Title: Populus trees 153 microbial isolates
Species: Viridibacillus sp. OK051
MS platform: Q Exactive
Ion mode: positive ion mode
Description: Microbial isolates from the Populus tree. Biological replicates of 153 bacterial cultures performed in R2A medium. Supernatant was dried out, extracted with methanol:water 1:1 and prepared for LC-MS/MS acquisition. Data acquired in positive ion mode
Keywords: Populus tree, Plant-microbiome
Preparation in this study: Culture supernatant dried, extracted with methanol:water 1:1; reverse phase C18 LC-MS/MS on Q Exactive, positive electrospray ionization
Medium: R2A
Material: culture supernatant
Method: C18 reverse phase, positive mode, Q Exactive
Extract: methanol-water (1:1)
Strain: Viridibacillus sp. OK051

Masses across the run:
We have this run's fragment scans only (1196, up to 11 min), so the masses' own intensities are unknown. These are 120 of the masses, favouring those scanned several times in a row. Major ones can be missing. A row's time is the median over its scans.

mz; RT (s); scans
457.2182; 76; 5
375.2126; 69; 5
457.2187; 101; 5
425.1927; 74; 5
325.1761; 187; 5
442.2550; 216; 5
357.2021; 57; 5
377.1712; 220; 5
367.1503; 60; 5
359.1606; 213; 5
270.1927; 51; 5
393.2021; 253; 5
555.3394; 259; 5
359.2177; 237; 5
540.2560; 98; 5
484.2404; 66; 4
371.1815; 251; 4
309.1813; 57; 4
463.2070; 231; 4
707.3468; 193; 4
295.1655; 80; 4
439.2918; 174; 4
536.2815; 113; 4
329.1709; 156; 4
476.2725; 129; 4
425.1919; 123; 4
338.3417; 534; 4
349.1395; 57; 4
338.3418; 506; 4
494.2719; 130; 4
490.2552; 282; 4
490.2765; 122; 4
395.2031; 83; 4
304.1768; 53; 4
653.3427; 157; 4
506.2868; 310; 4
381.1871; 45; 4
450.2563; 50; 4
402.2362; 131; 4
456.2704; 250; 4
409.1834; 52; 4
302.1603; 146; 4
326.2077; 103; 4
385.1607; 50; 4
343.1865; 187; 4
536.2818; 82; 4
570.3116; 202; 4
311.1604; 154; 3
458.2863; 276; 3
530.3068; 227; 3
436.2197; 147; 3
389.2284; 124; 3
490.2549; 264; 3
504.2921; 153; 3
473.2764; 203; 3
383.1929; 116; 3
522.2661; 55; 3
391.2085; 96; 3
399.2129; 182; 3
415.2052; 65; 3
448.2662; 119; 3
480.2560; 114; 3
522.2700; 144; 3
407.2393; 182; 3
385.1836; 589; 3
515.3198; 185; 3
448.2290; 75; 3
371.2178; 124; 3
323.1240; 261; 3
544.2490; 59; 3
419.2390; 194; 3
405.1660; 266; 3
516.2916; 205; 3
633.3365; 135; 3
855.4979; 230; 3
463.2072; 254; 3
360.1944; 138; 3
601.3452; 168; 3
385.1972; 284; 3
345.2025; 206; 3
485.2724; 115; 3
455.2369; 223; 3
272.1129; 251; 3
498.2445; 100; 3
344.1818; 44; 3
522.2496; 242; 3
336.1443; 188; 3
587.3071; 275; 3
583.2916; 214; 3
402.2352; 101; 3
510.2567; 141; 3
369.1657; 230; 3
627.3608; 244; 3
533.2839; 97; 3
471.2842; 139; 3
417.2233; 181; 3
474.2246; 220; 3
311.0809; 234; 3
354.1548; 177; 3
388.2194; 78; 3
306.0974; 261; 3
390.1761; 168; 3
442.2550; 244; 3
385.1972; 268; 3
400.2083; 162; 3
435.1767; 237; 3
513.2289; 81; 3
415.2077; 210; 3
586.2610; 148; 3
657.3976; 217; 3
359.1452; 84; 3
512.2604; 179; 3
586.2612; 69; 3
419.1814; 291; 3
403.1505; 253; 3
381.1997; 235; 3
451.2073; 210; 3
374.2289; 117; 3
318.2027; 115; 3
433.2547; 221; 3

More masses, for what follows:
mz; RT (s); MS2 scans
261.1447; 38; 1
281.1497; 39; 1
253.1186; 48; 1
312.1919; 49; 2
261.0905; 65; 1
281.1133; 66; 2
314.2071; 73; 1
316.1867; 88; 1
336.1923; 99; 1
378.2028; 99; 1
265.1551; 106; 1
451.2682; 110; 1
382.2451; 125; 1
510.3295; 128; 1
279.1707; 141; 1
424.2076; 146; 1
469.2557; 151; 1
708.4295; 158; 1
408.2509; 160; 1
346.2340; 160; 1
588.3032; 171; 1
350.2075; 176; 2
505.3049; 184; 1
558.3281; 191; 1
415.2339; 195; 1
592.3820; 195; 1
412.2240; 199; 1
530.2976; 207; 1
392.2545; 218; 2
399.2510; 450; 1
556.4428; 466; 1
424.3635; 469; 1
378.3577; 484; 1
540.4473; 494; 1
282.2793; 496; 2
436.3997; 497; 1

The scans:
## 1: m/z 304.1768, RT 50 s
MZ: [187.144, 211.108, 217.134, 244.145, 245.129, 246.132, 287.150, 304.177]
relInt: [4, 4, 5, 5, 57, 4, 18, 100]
Tentatively N=C(N)NCCCC1NC(=O)C(Cc2ccccc2)NC1=O or a related isomer (C15H21N5O2, [M+H]+). Confidence 0.65. Likely class: Carboxylic acids and derivatives.
Peak assignments: 187.144 C9H19N2O2+; 217.134 C13H17N2O+ (loss of C2H5N3O); 244.145 C14H18N3O+ (loss of CH4N2O); 245.129 C14H17N2O2+ (loss of CH5N3); 287.150 C15H19N4O2+ (loss of NH3); 304.177 C15H22N5O2+ precursor

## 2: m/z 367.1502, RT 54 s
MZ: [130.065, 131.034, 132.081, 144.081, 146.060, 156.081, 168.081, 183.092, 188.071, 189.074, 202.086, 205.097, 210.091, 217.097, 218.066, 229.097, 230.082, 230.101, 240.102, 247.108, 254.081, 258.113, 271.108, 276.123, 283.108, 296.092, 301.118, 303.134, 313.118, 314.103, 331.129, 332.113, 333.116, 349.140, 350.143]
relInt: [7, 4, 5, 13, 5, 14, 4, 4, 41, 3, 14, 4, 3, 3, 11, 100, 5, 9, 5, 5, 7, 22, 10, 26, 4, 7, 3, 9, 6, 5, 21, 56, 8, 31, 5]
Likely 1-beta-D-Glucopyranosyl-L-tryptophan, NC(Cc1cn(C2OC(CO)C(O)C(O)C2O)c2ccccc12)C(=O)O or a close isomer (C17H22N2O7, [M+H]+). Confidence 0.84.
Peak assignments: 130.065 C9H8N+; 131.034 C5H7O4+; 132.081 C9H10N+; 144.081 C10H10N+; 146.060 C9H8NO+; 156.081 C11H10N+; 168.081 C12H10N+; 183.092 C12H11N2+; 188.071 C11H10NO2+; 202.086 C12H12NO2+; 218.066 C8H12NO6+; 229.097 C13H13N2O2+; 230.082 C13H12NO3+; 240.102 C15H14NO2+; 247.108 C13H15N2O3+; 254.081 C15H12NO3+; 258.113 C15H16NO3+; 271.108 C15H15N2O3+; 276.123 C15H18NO4+ (loss of C2H5NO3); 296.092 C17H14NO4+; 303.134 C16H19N2O4+ (loss of CH2O2 + H2O); 313.118 C17H17N2O4+ (loss of 3 H2O); 314.103 C17H16NO5+ (loss of 2 H2O + NH3); 331.129 C17H19N2O5+ (loss of 2 H2O); 332.113 C17H18NO6+ (loss of H2O + NH3); 349.140 C17H21N2O6+ (loss of H2O)

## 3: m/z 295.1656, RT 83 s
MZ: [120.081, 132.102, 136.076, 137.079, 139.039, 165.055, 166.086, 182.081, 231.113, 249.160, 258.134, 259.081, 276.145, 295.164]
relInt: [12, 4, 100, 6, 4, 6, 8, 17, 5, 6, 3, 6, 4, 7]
Tentative: H-Tyr-Leu-OH (C15H22N2O4, [M+H]+), CC(C)CC(NC(=O)C(N)Cc1ccc(O)cc1)C(=O)O, or a close isomer. Alternative with the same formula: H-Tyr-Ile-OH (CCC(C)C(NC(=O)C(N)Cc1ccc(O)cc1)C(=O)O).
Peak assignments: 132.102 C6H14NO2+; 136.076 C8H10NO+; 166.086 C9H12NO2+; 249.160 C14H21N2O2+ (loss of CH2O2); 295.164 C15H23N2O4+ precursor

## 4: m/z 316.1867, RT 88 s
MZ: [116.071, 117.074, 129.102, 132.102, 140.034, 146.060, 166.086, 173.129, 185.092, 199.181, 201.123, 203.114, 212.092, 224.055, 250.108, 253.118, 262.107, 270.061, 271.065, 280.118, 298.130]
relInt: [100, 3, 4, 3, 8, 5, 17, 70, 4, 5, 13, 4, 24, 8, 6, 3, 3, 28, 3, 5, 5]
Tentatively Leu-Ser-Pro, CC(C)CC(N)C(=O)NC(CO)C(=O)N1CCCC1C(=O)O or a related isomer (C14H25N3O5, [M+H]+). Confidence 0.51. Likely class: Carboxylic acids and derivatives.
Peak assignments: 116.071 C5H10NO2+; 140.034 C6H6NO3+; 146.060 C9H8NO+; 166.086 C9H12NO2+; 173.129 C8H17N2O2+; 185.092 C8H13N2O3+; 199.181 C11H23N2O+; 201.123 C9H17N2O3+; 212.092 C10H14NO4+

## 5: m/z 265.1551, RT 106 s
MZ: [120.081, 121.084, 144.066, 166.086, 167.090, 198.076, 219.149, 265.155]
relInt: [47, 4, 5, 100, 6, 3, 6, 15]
Tentatively 2-(5-aminopentanoylamino)-3-phenylpropanoic acid, NCCCCC(=O)NC(Cc1ccccc1)C(=O)O or a related isomer (C14H20N2O3, [M+H]+). Confidence 0.51. Likely class: Carboxylic acids and derivatives.
Peak assignments: 144.066 C6H10NO3+; 166.086 C9H12NO2+ (loss of C5H9NO); 219.149 C13H19N2O+ (loss of CH2O2); 265.155 C14H21N2O3+ precursor
Possible structures for C14H20N2O3 [M+H]+ (probability): 2-(5-aminopentanoylamino)-3-phenylpropanoic acid, NCCCCC(=O)NC(Cc1ccccc1)C(=O)O: 13%; 2-(4-aminopentanoylamino)-3-phenylpropanoic acid, CC(N)CCC(=O)NC(Cc1ccccc1)C(=O)O: 11%; 2-[(4-amino-2-methylbutanoyl)amino]-3-phenylpropanoic acid, CC(CCN)C(=O)NC(Cc1ccccc1)C(=O)O: 4%; something else: 72%

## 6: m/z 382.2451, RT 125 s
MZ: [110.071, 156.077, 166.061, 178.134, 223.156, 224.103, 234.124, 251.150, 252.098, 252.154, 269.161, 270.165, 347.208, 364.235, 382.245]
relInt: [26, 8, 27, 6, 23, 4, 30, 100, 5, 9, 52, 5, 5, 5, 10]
Tentatively CCC(C)C(N)C(=O)NC(Cc1cnc[nH]1)C(=O)NC(CC(C)C)C(=O)O or a related isomer (C18H31N5O4, [M+H]+). Confidence 0.52. Likely class: Polypeptides.
Peak assignments: 110.071 C5H8N3+; 156.077 C6H10N3O2+; 166.061 C7H8N3O2+; 178.134 C10H16N3+; 223.156 C11H19N4O+; 224.103 C10H14N3O3+; 234.124 C12H16N3O2+; 251.150 C12H19N4O2+; 252.098 C11H14N3O4+; 269.161 C12H21N4O3+; 347.208 C18H27N4O3+ (loss of H2O + NH3); 364.235 C18H30N5O3+ (loss of H2O); 382.245 C18H32N5O4+ precursor

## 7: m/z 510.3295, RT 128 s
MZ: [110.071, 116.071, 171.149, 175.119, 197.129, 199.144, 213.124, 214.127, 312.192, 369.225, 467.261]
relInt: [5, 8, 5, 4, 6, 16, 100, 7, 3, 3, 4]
Tentatively CC(C)C(N)C(=O)NC(C(=O)NC(C(=O)N1CCCC1C(=O)N1CCCC1C(=O)O)C(C)C)C(C)C or a related isomer (C25H43N5O6, [M+H]+). Confidence 0.51.
Peak assignments: 110.071 C5H8N3+; 116.071 C5H10NO2+; 171.149 C9H19N2O+; 197.129 C10H17N2O2+; 199.144 C10H19N2O2+; 213.124 C10H17N2O3+
Possible structures for C25H43N5O6 [M+H]+ (probability): CC(C)C(N)C(=O)NC(C(=O)NC(C(=O)N1CCCC1C(=O)N1CCCC1C(=O)O)C(C)C)C(C)C: 27%; something else: 73%

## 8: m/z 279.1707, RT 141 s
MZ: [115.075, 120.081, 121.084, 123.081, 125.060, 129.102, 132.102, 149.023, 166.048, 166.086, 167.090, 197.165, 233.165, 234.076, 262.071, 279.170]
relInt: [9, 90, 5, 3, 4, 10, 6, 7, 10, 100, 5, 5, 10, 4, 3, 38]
Tentatively H-Leu-Phe-OH, CC(C)CC(N)C(=O)NC(Cc1ccccc1)C(=O)O or a related isomer (C15H22N2O3, [M+H]+). Confidence 0.58. Likely class: Carboxylic acids and derivatives.
Peak assignments: 115.075 C6H11O2+; 132.102 C6H14NO2+; 149.023 C8H5O3+; 166.086 C9H12NO2+; 197.165 C11H21N2O+ (loss of C4H2O2); 233.165 C14H21N2O+ (loss of CH2O2); 279.170 C15H23N2O3+ precursor

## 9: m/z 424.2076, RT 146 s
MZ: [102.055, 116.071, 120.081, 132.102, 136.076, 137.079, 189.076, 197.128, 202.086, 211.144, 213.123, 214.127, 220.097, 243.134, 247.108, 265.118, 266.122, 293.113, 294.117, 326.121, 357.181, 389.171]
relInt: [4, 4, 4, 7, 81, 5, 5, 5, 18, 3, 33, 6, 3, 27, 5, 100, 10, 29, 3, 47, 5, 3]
Tentatively Tyr-Leu-Glu, CC(C)CC(NC(=O)C(N)Cc1ccc(O)cc1)C(=O)NC(CCC(=O)O)C(=O)O or a related isomer (C20H29N3O7, [M+H]+). Confidence 0.51.
Peak assignments: 132.102 C6H14NO2+; 136.076 C8H10NO+; 189.076 C8H13O5+; 197.128 C10H17N2O2+; 202.086 C12H12NO2+; 213.123 C10H17N2O3+; 243.134 C11H19N2O4+; 247.108 C13H15N2O3+; 265.118 C13H17N2O4+; 293.113 C14H17N2O5+

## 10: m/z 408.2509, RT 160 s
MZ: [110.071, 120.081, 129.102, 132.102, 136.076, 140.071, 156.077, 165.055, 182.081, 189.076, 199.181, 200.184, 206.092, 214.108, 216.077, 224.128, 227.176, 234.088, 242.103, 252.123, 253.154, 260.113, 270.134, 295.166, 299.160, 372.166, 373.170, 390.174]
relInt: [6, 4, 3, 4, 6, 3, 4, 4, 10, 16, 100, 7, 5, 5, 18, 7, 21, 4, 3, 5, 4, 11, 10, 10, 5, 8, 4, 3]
Tentatively Ile-Leu-Tyr, CCC(C)C(N)C(=O)NC(CC(C)C)C(=O)NC(Cc1ccc(O)cc1)C(=O)O or a related isomer (C21H33N3O5, [M+H]+). Confidence 0.52. Likely class: Polypeptides.
Peak assignments: 110.071 C5H8N3+; 136.076 C8H10NO+; 156.077 C6H10N3O2+; 165.055 C9H9O3+; 182.081 C9H12NO3+; 189.076 C8H13O5+; 199.181 C11H23N2O+; 206.092 C10H12N3O2+; 214.108 C10H16NO4+; 216.077 C11H10N3O2+; 224.128 C12H18NO3+; 227.176 C12H23N2O2+; 252.123 C13H18NO4+; 270.134 C13H20NO5+; 295.166 C15H23N2O4+; 299.160 C14H23N2O5+

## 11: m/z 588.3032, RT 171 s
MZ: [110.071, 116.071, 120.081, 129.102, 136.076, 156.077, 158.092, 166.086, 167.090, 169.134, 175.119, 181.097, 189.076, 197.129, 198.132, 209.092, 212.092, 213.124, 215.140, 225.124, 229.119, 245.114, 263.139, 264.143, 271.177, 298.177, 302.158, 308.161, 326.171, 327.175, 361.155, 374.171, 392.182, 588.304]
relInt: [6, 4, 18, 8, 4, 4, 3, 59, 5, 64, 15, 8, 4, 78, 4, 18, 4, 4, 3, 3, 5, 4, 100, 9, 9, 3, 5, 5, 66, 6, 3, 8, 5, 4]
Likely CC(C)C(NC(=O)C1CCCN1)C(=O)NC(CCC(=O)O)C(=O)N1CCCC1C(=O)NC(Cc1ccccc1)C(=O)O or a close isomer (C29H41N5O8, [M+H]+). Confidence 0.79. Likely class: Polypeptides.
Peak assignments: 110.071 C5H8N3+; 116.071 C5H10NO2+; 136.076 C8H10NO+; 166.086 C9H12NO2+; 169.134 C9H17N2O+; 175.119 C6H15N4O2+; 181.097 C9H13N2O2+; 189.076 C8H13O5+; 197.129 C10H17N2O2+; 209.092 C10H13N2O3+; 213.124 C10H17N2O3+; 229.119 C10H17N2O4+; 263.139 C14H19N2O3+; 271.177 C12H23N4O3+; 308.161 C15H22N3O4+; 326.171 C15H24N3O5+; 374.171 C19H24N3O5+; 392.182 C19H26N3O6+; 588.304 C29H42N5O8+ precursor

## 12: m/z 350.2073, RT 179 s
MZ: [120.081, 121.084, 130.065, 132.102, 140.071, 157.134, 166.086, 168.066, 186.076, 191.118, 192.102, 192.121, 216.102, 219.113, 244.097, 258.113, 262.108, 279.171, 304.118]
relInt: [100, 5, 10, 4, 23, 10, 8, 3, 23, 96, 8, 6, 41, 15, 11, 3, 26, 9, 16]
Tentatively Leu-Ala-Phe, CC(C)CC(N)C(=O)NC(C)C(=O)NC(Cc1ccccc1)C(=O)O or a related isomer (C18H27N3O4, [M+H]+). Confidence 0.51.
Peak assignments: 130.065 C9H8N+; 132.102 C6H14NO2+; 140.071 C7H10NO2+; 157.134 C8H17N2O+; 166.086 C9H12NO2+; 186.076 C8H12NO4+; 191.118 C11H15N2O+; 192.102 C11H14NO2+; 216.102 C13H14NO2+; 219.113 C12H15N2O2+; 262.108 C14H16NO4+ (loss of C4H12N2); 279.171 C15H23N2O3+ (loss of C3H5NO)

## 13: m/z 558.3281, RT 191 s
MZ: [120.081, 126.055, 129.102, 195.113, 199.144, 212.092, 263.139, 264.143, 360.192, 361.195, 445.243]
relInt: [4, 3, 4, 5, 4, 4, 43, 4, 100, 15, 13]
Tentatively CC(C)C(N)C(=O)NC(C(=O)N1CCCC1C(=O)N1CCCC1C(=O)NC(Cc1ccccc1)C(=O)O)C(C)C or a related isomer (C29H43N5O6, [M+H]+). Confidence 0.67. Likely class: Polypeptides.
Peak assignments: 195.113 C10H15N2O2+; 263.139 C14H19N2O3+; 360.192 C19H26N3O4+

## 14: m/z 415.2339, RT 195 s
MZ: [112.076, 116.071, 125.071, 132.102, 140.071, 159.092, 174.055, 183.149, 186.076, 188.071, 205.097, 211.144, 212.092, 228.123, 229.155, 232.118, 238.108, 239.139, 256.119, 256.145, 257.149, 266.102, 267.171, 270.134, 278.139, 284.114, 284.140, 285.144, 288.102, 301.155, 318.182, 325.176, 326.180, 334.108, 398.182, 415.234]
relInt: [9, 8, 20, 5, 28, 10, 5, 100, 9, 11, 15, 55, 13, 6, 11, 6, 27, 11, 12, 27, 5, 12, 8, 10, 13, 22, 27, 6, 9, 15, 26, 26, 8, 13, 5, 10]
Tentatively CC(C)CC(NC(=O)C1CCCN1)C(=O)NC(Cc1c[nH]c2ccccc12)C(=O)O or a related isomer (C22H30N4O4, [M+H]+). Confidence 0.51.
Peak assignments: 112.076 C6H10NO+; 116.071 C5H10NO2+; 125.071 C6H9N2O+; 132.102 C6H14NO2+; 140.071 C7H10NO2+; 159.092 C10H11N2+; 174.055 C10H8NO2+; 183.149 C10H19N2O+; 186.076 C8H12NO4+; 188.071 C11H10NO2+; 205.097 C11H13N2O2+; 211.144 C11H19N2O2+; 212.092 C10H14NO4+; 228.123 C11H18NO4+; 229.155 C11H21N2O3+; 238.108 C12H16NO4+; 239.139 C12H19N2O3+; 256.145 C15H18N3O+; 267.171 C14H23N2O3+; 278.139 C15H20NO4+; 284.140 C16H18N3O2+; 301.155 C17H21N2O3+; 318.182 C17H24N3O3+ (loss of C5H7NO); 415.234 C22H31N4O4+ precursor

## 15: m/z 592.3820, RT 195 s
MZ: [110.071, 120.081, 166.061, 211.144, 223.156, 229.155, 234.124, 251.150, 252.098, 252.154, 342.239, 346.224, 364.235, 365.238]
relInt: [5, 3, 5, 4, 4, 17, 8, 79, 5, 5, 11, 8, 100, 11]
Tentatively CCC(C)C(NC(=O)C1CCCN1C(=O)C(Cc1cnc[nH]1)NC(=O)C(CC(C)C)NC(=O)C(N)CC(C)C)C(=O)O or a related isomer (C29H49N7O6, [M+H]+). Confidence 0.52. Likely class: Polypeptides.
Peak assignments: 110.071 C5H8N3+; 166.061 C7H8N3O2+; 223.156 C11H19N4O+; 229.155 C11H21N2O3+; 234.124 C12H16N3O2+; 251.150 C12H19N4O2+; 252.098 C11H14N3O4+; 346.224 C18H28N5O2+; 364.235 C18H30N5O3+

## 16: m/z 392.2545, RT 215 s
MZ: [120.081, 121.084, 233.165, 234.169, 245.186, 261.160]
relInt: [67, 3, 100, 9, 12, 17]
Tentatively Phe-Leu-Leu, CC(C)CC(NC(=O)C(CC(C)C)NC(=O)C(N)Cc1ccccc1)C(=O)O or a related isomer (C21H33N3O4, [M+H]+). Confidence 0.53. Likely class: Polypeptides.
Peak assignments: 233.165 C14H21N2O+; 245.186 C12H25N2O3+; 261.160 C15H21N2O2+
Possible structures for C21H33N3O4 [M+H]+ (probability): Phe-Leu-Leu, CC(C)CC(NC(=O)C(CC(C)C)NC(=O)C(N)Cc1ccccc1)C(=O)O: 34%; Phe-Leu-Ile, CCC(C)C(NC(=O)C(CC(C)C)NC(=O)C(N)Cc1ccccc1)C(=O)O: 14%; Phe-Ile-Leu, CCC(C)C(NC(=O)C(N)Cc1ccccc1)C(=O)NC(CC(C)C)C(=O)O: 8%; Phe-Ile-Ile, CCC(C)C(NC(=O)C(NC(=O)C(N)Cc1ccccc1)C(C)CC)C(=O)O: 5%; something else: 39%

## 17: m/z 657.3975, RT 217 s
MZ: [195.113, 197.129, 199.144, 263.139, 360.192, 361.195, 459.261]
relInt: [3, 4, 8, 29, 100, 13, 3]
Likely CC(C)C(N)C(=O)NC(C(=O)NC(C(=O)N1CCCC1C(=O)N1CCCC1C(=O)NC(Cc1ccccc1)C(=O)O)C(C)C)C(C)C or a close isomer (C34H52N6O7, [M+H]+). Confidence 0.72. Likely class: Polypeptides.
Peak assignments: 197.129 C10H17N2O2+; 199.144 C10H19N2O2+; 263.139 C14H19N2O3+; 360.192 C19H26N3O4+

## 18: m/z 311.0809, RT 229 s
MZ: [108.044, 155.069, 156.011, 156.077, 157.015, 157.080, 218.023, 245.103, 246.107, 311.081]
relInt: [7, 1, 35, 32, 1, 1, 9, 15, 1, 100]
Sulfadimethoxine, C12H14N4O4S, [M+H]+, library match (level 2). SMILES O(C)c1nc(NS(=O)(=O)c2ccc(N)cc2)cc(OC)n1.
Peak assignments: 108.044 C6H6NO+; 156.011 C6H6NO2S+ (piece *S(=O)(=O)c1ccc(N)cc1); 156.077 C6H10N3O2+ (piece *Nc1cc(OC)nc(OC)n1); 218.023 C6H8N3O4S+ (piece *S(=O)(=O)Nc1cc(OC)nc(OC)n1); 245.103 C12H13N4O2+ (loss of H2O2S); 311.081 C12H15N4O4S+ precursor

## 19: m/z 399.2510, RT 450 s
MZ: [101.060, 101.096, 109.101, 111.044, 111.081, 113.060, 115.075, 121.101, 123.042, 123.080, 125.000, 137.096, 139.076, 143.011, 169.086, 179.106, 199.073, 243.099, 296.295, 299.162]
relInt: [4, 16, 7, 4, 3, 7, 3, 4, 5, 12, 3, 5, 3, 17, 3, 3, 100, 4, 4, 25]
[M+H]+ of C18H39O7P, probably Tri(butoxyethyl)phosphate, CCCCOCCOP(=O)(OCCOCCCC)OCCOCCCC. Confidence 0.87. Likely class: Organic phosphoric acids and derivatives.
Peak assignments: 101.060 C5H9O2+; 101.096 C6H13O+ (piece *CCOCCCC); 109.101 C8H13+; 113.060 C6H9O2+; 121.101 C9H13+; 123.080 C8H11O+; 137.096 C9H13O+; 143.011 C2H8O5P+; 199.073 C6H16O5P+; 299.162 C12H28O6P+ (piece *OP(=O)(OCCOCCCC)OCCOCCCC)
Possible structures for C18H39O7P [M+H]+ (probability): Tri(butoxyethyl)phosphate, CCCCOCCOP(=O)(OCCOCCCC)OCCOCCCC: 87%; something else: 13%

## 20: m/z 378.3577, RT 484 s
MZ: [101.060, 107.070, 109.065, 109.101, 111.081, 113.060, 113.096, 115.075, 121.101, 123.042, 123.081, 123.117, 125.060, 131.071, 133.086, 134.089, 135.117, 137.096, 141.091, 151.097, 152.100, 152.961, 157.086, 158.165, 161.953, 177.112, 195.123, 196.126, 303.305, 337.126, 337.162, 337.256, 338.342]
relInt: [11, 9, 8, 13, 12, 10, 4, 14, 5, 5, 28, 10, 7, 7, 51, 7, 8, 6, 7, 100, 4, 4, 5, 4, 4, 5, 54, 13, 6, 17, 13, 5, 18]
Tentatively 2-[2-(2-pentadecoxyethoxy)ethoxy]ethanol, CCCCCCCCCCCCCCCOCCOCCOCCO or a related isomer (C21H44O4, [M+NH4]+). Confidence 0.55.
Peak assignments: 101.060 C5H9O2+; 107.070 C4H11O3+; 109.065 C7H9O+; 109.101 C8H13+; 111.081 C7H11O+; 113.060 C6H9O2+; 115.075 C6H11O2+; 121.101 C9H13+; 123.081 C8H11O+; 123.117 C9H15+; 131.071 C6H11O3+; 135.117 C10H15+; 137.096 C9H13O+; 141.091 C8H13O2+; 151.097 C6H15O4+

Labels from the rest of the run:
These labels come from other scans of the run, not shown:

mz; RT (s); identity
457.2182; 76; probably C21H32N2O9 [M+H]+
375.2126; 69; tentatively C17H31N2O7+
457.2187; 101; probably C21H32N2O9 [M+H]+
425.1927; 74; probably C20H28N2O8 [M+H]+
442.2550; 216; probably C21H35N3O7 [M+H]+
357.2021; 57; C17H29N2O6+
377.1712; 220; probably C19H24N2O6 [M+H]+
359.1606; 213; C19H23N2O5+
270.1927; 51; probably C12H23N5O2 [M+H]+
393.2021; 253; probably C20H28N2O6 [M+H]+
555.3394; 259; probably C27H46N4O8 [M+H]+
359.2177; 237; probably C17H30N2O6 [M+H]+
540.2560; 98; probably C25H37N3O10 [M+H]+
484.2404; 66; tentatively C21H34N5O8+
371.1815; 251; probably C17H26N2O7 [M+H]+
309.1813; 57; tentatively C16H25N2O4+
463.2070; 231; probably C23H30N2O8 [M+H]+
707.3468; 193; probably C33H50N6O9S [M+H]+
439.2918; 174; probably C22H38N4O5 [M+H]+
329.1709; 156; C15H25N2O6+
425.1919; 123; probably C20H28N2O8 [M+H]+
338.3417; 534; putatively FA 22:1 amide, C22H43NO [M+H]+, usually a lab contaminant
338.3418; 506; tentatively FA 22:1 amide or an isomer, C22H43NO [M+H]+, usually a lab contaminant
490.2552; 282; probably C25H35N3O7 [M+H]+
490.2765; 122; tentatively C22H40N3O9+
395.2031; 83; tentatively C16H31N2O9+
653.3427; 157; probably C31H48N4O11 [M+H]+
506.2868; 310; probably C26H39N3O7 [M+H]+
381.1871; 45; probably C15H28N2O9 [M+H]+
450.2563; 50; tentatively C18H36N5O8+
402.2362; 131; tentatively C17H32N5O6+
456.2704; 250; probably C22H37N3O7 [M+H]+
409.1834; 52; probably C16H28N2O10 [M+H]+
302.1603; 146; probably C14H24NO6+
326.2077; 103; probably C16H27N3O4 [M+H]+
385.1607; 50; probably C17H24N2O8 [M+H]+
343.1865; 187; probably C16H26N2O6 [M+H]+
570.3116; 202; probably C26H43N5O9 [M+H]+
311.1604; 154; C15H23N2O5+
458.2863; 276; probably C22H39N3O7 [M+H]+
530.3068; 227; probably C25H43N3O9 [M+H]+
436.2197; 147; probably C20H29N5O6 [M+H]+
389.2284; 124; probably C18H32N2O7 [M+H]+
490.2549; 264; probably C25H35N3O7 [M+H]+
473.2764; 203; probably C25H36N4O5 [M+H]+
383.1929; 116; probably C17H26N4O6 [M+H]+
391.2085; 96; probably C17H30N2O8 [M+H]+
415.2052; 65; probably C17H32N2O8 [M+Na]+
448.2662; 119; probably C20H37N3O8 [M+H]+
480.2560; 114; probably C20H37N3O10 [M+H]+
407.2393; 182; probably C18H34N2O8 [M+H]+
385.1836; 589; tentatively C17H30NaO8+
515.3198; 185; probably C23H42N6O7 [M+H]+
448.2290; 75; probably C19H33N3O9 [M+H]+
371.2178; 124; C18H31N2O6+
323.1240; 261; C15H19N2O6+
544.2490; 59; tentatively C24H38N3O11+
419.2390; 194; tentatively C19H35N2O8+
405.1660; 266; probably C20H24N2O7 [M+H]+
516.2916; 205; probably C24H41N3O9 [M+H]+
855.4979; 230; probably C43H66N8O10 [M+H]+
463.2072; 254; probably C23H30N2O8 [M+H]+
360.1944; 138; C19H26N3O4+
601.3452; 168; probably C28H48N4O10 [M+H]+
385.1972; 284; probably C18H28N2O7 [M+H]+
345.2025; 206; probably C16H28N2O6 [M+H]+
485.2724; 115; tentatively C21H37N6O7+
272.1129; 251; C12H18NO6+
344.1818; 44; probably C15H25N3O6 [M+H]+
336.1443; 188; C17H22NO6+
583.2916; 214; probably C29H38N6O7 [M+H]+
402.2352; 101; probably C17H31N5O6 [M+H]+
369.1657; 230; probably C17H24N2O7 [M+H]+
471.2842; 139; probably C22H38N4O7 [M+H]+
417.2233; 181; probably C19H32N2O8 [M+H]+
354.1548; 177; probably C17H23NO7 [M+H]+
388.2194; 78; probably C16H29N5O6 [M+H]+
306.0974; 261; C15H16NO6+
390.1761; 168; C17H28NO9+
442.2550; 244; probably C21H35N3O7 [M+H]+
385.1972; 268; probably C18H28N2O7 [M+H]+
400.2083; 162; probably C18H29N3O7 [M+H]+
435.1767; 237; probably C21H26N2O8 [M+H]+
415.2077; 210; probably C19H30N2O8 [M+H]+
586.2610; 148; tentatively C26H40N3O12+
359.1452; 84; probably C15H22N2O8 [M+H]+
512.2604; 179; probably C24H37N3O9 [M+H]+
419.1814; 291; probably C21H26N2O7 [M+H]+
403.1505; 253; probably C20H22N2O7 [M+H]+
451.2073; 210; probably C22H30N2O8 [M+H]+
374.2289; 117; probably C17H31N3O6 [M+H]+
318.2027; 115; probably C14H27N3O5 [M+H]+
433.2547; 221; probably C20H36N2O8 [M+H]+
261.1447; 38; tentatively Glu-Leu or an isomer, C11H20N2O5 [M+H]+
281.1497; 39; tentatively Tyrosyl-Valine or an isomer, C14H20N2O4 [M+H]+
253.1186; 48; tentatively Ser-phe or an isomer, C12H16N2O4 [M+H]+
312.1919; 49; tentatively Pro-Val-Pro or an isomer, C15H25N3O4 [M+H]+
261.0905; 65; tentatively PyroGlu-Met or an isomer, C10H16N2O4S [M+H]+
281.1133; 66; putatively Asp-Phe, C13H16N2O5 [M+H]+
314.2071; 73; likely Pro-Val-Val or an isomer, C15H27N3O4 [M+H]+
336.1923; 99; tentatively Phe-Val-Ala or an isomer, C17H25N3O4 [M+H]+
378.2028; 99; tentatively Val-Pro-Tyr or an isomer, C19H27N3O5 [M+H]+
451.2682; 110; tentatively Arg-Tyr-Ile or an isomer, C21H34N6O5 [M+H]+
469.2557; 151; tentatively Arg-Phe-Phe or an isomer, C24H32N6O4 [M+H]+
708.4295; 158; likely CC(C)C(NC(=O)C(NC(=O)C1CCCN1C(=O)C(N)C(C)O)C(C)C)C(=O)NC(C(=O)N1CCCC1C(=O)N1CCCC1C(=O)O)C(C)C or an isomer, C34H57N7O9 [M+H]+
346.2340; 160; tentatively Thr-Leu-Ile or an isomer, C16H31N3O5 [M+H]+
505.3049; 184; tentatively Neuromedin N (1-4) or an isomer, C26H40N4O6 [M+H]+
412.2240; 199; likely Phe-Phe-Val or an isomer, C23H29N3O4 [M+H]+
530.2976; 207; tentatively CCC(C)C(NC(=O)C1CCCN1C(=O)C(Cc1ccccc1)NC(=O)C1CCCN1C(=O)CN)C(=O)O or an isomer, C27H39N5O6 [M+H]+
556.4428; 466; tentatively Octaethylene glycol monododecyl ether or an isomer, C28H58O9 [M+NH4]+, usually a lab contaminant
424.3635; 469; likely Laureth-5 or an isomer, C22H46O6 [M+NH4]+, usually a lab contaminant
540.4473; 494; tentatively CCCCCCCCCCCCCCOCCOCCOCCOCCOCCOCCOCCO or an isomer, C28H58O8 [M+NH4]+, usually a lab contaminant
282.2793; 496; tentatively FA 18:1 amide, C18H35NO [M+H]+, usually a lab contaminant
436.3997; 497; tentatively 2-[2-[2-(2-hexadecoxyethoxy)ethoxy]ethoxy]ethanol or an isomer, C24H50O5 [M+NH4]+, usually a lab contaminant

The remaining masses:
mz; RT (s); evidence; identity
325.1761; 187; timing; probably [M+H-H2O]+ of the molecule that gives 343.1865 (C16H26N2O6)
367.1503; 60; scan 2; likely 1-beta-D-Glucopyranosyl-L-tryptophan or an isomer, C17H22N2O7 [M+H]+
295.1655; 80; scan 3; tentatively H-Tyr-Leu-OH or an isomer, C15H22N2O4 [M+H]+
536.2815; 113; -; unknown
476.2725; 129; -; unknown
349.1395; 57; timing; probably [M+H-H2O]+ of the molecule that gives 367.1503 (likely 1-beta-D-Glucopyranosyl-L-tryptophan or an isomer)
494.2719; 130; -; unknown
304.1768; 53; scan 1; tentatively N=C(N)NCCCC1NC(=O)C(Cc2ccccc2)NC1=O or an isomer, C15H21N5O2 [M+H]+
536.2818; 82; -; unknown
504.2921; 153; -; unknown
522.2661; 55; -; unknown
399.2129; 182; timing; probably [M+H-H2O]+ of the molecule that gives 417.2233 (C19H32N2O8)
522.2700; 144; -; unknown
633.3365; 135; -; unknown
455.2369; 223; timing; probably [M+Na]+ of the molecule that gives 433.2547 (C20H36N2O8)
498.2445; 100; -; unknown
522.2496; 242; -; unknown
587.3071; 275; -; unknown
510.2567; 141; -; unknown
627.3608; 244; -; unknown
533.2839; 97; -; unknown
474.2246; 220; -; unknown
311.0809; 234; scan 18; putatively Sulfadimethoxine, C12H14N4O4S [M+H]+, often an added standard
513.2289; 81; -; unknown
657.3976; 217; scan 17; likely CC(C)C(N)C(=O)NC(C(=O)NC(C(=O)N1CCCC1C(=O)N1CCCC1C(=O)NC(Cc1ccccc1)C(=O)O)C(C)C)C(C)C or an isomer, C34H52N6O7 [M+H]+
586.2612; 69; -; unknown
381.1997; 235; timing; probably [M+Na]+ of the molecule that gives 359.2177 (C17H30N2O6)
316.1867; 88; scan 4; tentatively Leu-Ser-Pro or an isomer, C14H25N3O5 [M+H]+
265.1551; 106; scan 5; tentatively 2-(5-aminopentanoylamino)-3-phenylpropanoic acid or an isomer, C14H20N2O3 [M+H]+
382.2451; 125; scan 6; tentatively CCC(C)C(N)C(=O)NC(Cc1cnc[nH]1)C(=O)NC(CC(C)C)C(=O)O or an isomer, C18H31N5O4 [M+H]+
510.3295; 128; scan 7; tentatively CC(C)C(N)C(=O)NC(C(=O)NC(C(=O)N1CCCC1C(=O)N1CCCC1C(=O)O)C(C)C)C(C)C or an isomer, C25H43N5O6 [M+H]+
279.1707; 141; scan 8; tentatively H-Leu-Phe-OH or an isomer, C15H22N2O3 [M+H]+
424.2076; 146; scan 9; tentatively Tyr-Leu-Glu or an isomer, C20H29N3O7 [M+H]+
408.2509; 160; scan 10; tentatively Ile-Leu-Tyr or an isomer, C21H33N3O5 [M+H]+
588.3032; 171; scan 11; likely CC(C)C(NC(=O)C1CCCN1)C(=O)NC(CCC(=O)O)C(=O)N1CCCC1C(=O)NC(Cc1ccccc1)C(=O)O or an isomer, C29H41N5O8 [M+H]+
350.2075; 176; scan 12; tentatively Leu-Ala-Phe or an isomer, C18H27N3O4 [M+H]+
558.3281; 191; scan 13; tentatively CC(C)C(N)C(=O)NC(C(=O)N1CCCC1C(=O)N1CCCC1C(=O)NC(Cc1ccccc1)C(=O)O)C(C)C or an isomer, C29H43N5O6 [M+H]+
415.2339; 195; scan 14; tentatively CC(C)CC(NC(=O)C1CCCN1)C(=O)NC(Cc1c[nH]c2ccccc12)C(=O)O or an isomer, C22H30N4O4 [M+H]+
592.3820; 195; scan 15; tentatively CCC(C)C(NC(=O)C1CCCN1C(=O)C(Cc1cnc[nH]1)NC(=O)C(CC(C)C)NC(=O)C(N)CC(C)C)C(=O)O or an isomer, C29H49N7O6 [M+H]+
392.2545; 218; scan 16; tentatively Phe-Leu-Leu or an isomer, C21H33N3O4 [M+H]+
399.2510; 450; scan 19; likely Tri(butoxyethyl)phosphate, C18H39O7P [M+H]+, usually a lab contaminant
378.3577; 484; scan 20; tentatively 2-[2-(2-pentadecoxyethoxy)ethoxy]ethanol or an isomer, C21H44O4 [M+NH4]+, usually a lab contaminant

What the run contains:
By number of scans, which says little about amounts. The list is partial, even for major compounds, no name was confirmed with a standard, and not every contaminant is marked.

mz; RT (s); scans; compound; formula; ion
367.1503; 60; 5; likely 1-beta-D-Glucopyranosyl-L-tryptophan or an isomer; C17H22N2O7; [M+H]+
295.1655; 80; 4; tentatively H-Tyr-Leu-OH or an isomer; C15H22N2O4; [M+H]+
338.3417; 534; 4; putatively FA 22:1 amide, usually a lab contaminant; C22H43NO; [M+H]+
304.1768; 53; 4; tentatively N=C(N)NCCCC1NC(=O)C(Cc2ccccc2)NC1=O or an isomer; C15H21N5O2; [M+H]+
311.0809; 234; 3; putatively Sulfadimethoxine, often an added standard; C12H14N4O4S; [M+H]+
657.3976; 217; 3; likely CC(C)C(N)C(=O)NC(C(=O)NC(C(=O)N1CCCC1C(=O)N1CCCC1C(=O)NC(Cc1ccccc1)C(=O)O)C(C)C)C(C)C or an isomer; C34H52N6O7; [M+H]+
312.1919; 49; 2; tentatively Pro-Val-Pro or an isomer; C15H25N3O4; [M+H]+
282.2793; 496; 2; tentatively FA 18:1 amide, usually a lab contaminant; C18H35NO; [M+H]+
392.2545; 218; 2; tentatively Phe-Leu-Leu or an isomer; C21H33N3O4; [M+H]+
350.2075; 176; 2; tentatively Leu-Ala-Phe or an isomer; C18H27N3O4; [M+H]+
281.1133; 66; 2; putatively Asp-Phe; C13H16N2O5; [M+H]+
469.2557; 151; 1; tentatively Arg-Phe-Phe or an isomer; C24H32N6O4; [M+H]+
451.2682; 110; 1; tentatively Arg-Tyr-Ile or an isomer; C21H34N6O5; [M+H]+
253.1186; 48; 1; tentatively Ser-phe or an isomer; C12H16N2O4; [M+H]+
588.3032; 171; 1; likely CC(C)C(NC(=O)C1CCCN1)C(=O)NC(CCC(=O)O)C(=O)N1CCCC1C(=O)NC(Cc1ccccc1)C(=O)O or an isomer; C29H41N5O8; [M+H]+
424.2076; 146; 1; tentatively Tyr-Leu-Glu or an isomer; C20H29N3O7; [M+H]+
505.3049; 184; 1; tentatively Neuromedin N (1-4) or an isomer; C26H40N4O6; [M+H]+
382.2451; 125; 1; tentatively CCC(C)C(N)C(=O)NC(Cc1cnc[nH]1)C(=O)NC(CC(C)C)C(=O)O or an isomer; C18H31N5O4; [M+H]+
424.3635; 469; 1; likely Laureth-5 or an isomer, usually a lab contaminant; C22H46O6; [M+NH4]+
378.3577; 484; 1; tentatively 2-[2-(2-pentadecoxyethoxy)ethoxy]ethanol or an isomer, usually a lab contaminant; C21H44O4; [M+NH4]+
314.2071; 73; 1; likely Pro-Val-Val or an isomer; C15H27N3O4; [M+H]+
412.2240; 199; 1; likely Phe-Phe-Val or an isomer; C23H29N3O4; [M+H]+
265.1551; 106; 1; tentatively 2-(5-aminopentanoylamino)-3-phenylpropanoic acid or an isomer; C14H20N2O3; [M+H]+
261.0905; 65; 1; tentatively PyroGlu-Met or an isomer; C10H16N2O4S; [M+H]+
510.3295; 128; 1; tentatively CC(C)C(N)C(=O)NC(C(=O)NC(C(=O)N1CCCC1C(=O)N1CCCC1C(=O)O)C(C)C)C(C)C or an isomer; C25H43N5O6; [M+H]+
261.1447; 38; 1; tentatively Glu-Leu or an isomer; C11H20N2O5; [M+H]+
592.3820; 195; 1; tentatively CCC(C)C(NC(=O)C1CCCN1C(=O)C(Cc1cnc[nH]1)NC(=O)C(CC(C)C)NC(=O)C(N)CC(C)C)C(=O)O or an isomer; C29H49N7O6; [M+H]+
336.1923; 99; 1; tentatively Phe-Val-Ala or an isomer; C17H25N3O4; [M+H]+
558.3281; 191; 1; tentatively CC(C)C(N)C(=O)NC(C(=O)N1CCCC1C(=O)N1CCCC1C(=O)NC(Cc1ccccc1)C(=O)O)C(C)C or an isomer; C29H43N5O6; [M+H]+
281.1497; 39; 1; tentatively Tyrosyl-Valine or an isomer; C14H20N2O4; [M+H]+
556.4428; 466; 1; tentatively Octaethylene glycol monododecyl ether or an isomer, usually a lab contaminant; C28H58O9; [M+NH4]+
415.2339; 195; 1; tentatively CC(C)CC(NC(=O)C1CCCN1)C(=O)NC(Cc1c[nH]c2ccccc12)C(=O)O or an isomer; C22H30N4O4; [M+H]+
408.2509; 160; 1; tentatively Ile-Leu-Tyr or an isomer; C21H33N3O5; [M+H]+
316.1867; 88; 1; tentatively Leu-Ser-Pro or an isomer; C14H25N3O5; [M+H]+
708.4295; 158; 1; likely CC(C)C(NC(=O)C(NC(=O)C1CCCN1C(=O)C(N)C(C)O)C(C)C)C(=O)NC(C(=O)N1CCCC1C(=O)N1CCCC1C(=O)O)C(C)C or an isomer; C34H57N7O9; [M+H]+
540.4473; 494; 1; tentatively CCCCCCCCCCCCCCOCCOCCOCCOCCOCCOCCOCCO or an isomer, usually a lab contaminant; C28H58O8; [M+NH4]+
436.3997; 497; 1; tentatively 2-[2-[2-(2-hexadecoxyethoxy)ethoxy]ethoxy]ethanol or an isomer, usually a lab contaminant; C24H50O5; [M+NH4]+
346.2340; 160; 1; tentatively Thr-Leu-Ile or an isomer; C16H31N3O5; [M+H]+
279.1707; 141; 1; tentatively H-Leu-Phe-OH or an isomer; C15H22N2O3; [M+H]+
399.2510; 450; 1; likely Tri(butoxyethyl)phosphate, usually a lab contaminant; C18H39O7P; [M+H]+
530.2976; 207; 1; tentatively CCC(C)C(NC(=O)C1CCCN1C(=O)C(Cc1ccccc1)NC(=O)C1CCCN1C(=O)CN)C(=O)O or an isomer; C27H39N5O6; [M+H]+
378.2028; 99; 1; tentatively Val-Pro-Tyr or an isomer; C19H27N3O5; [M+H]+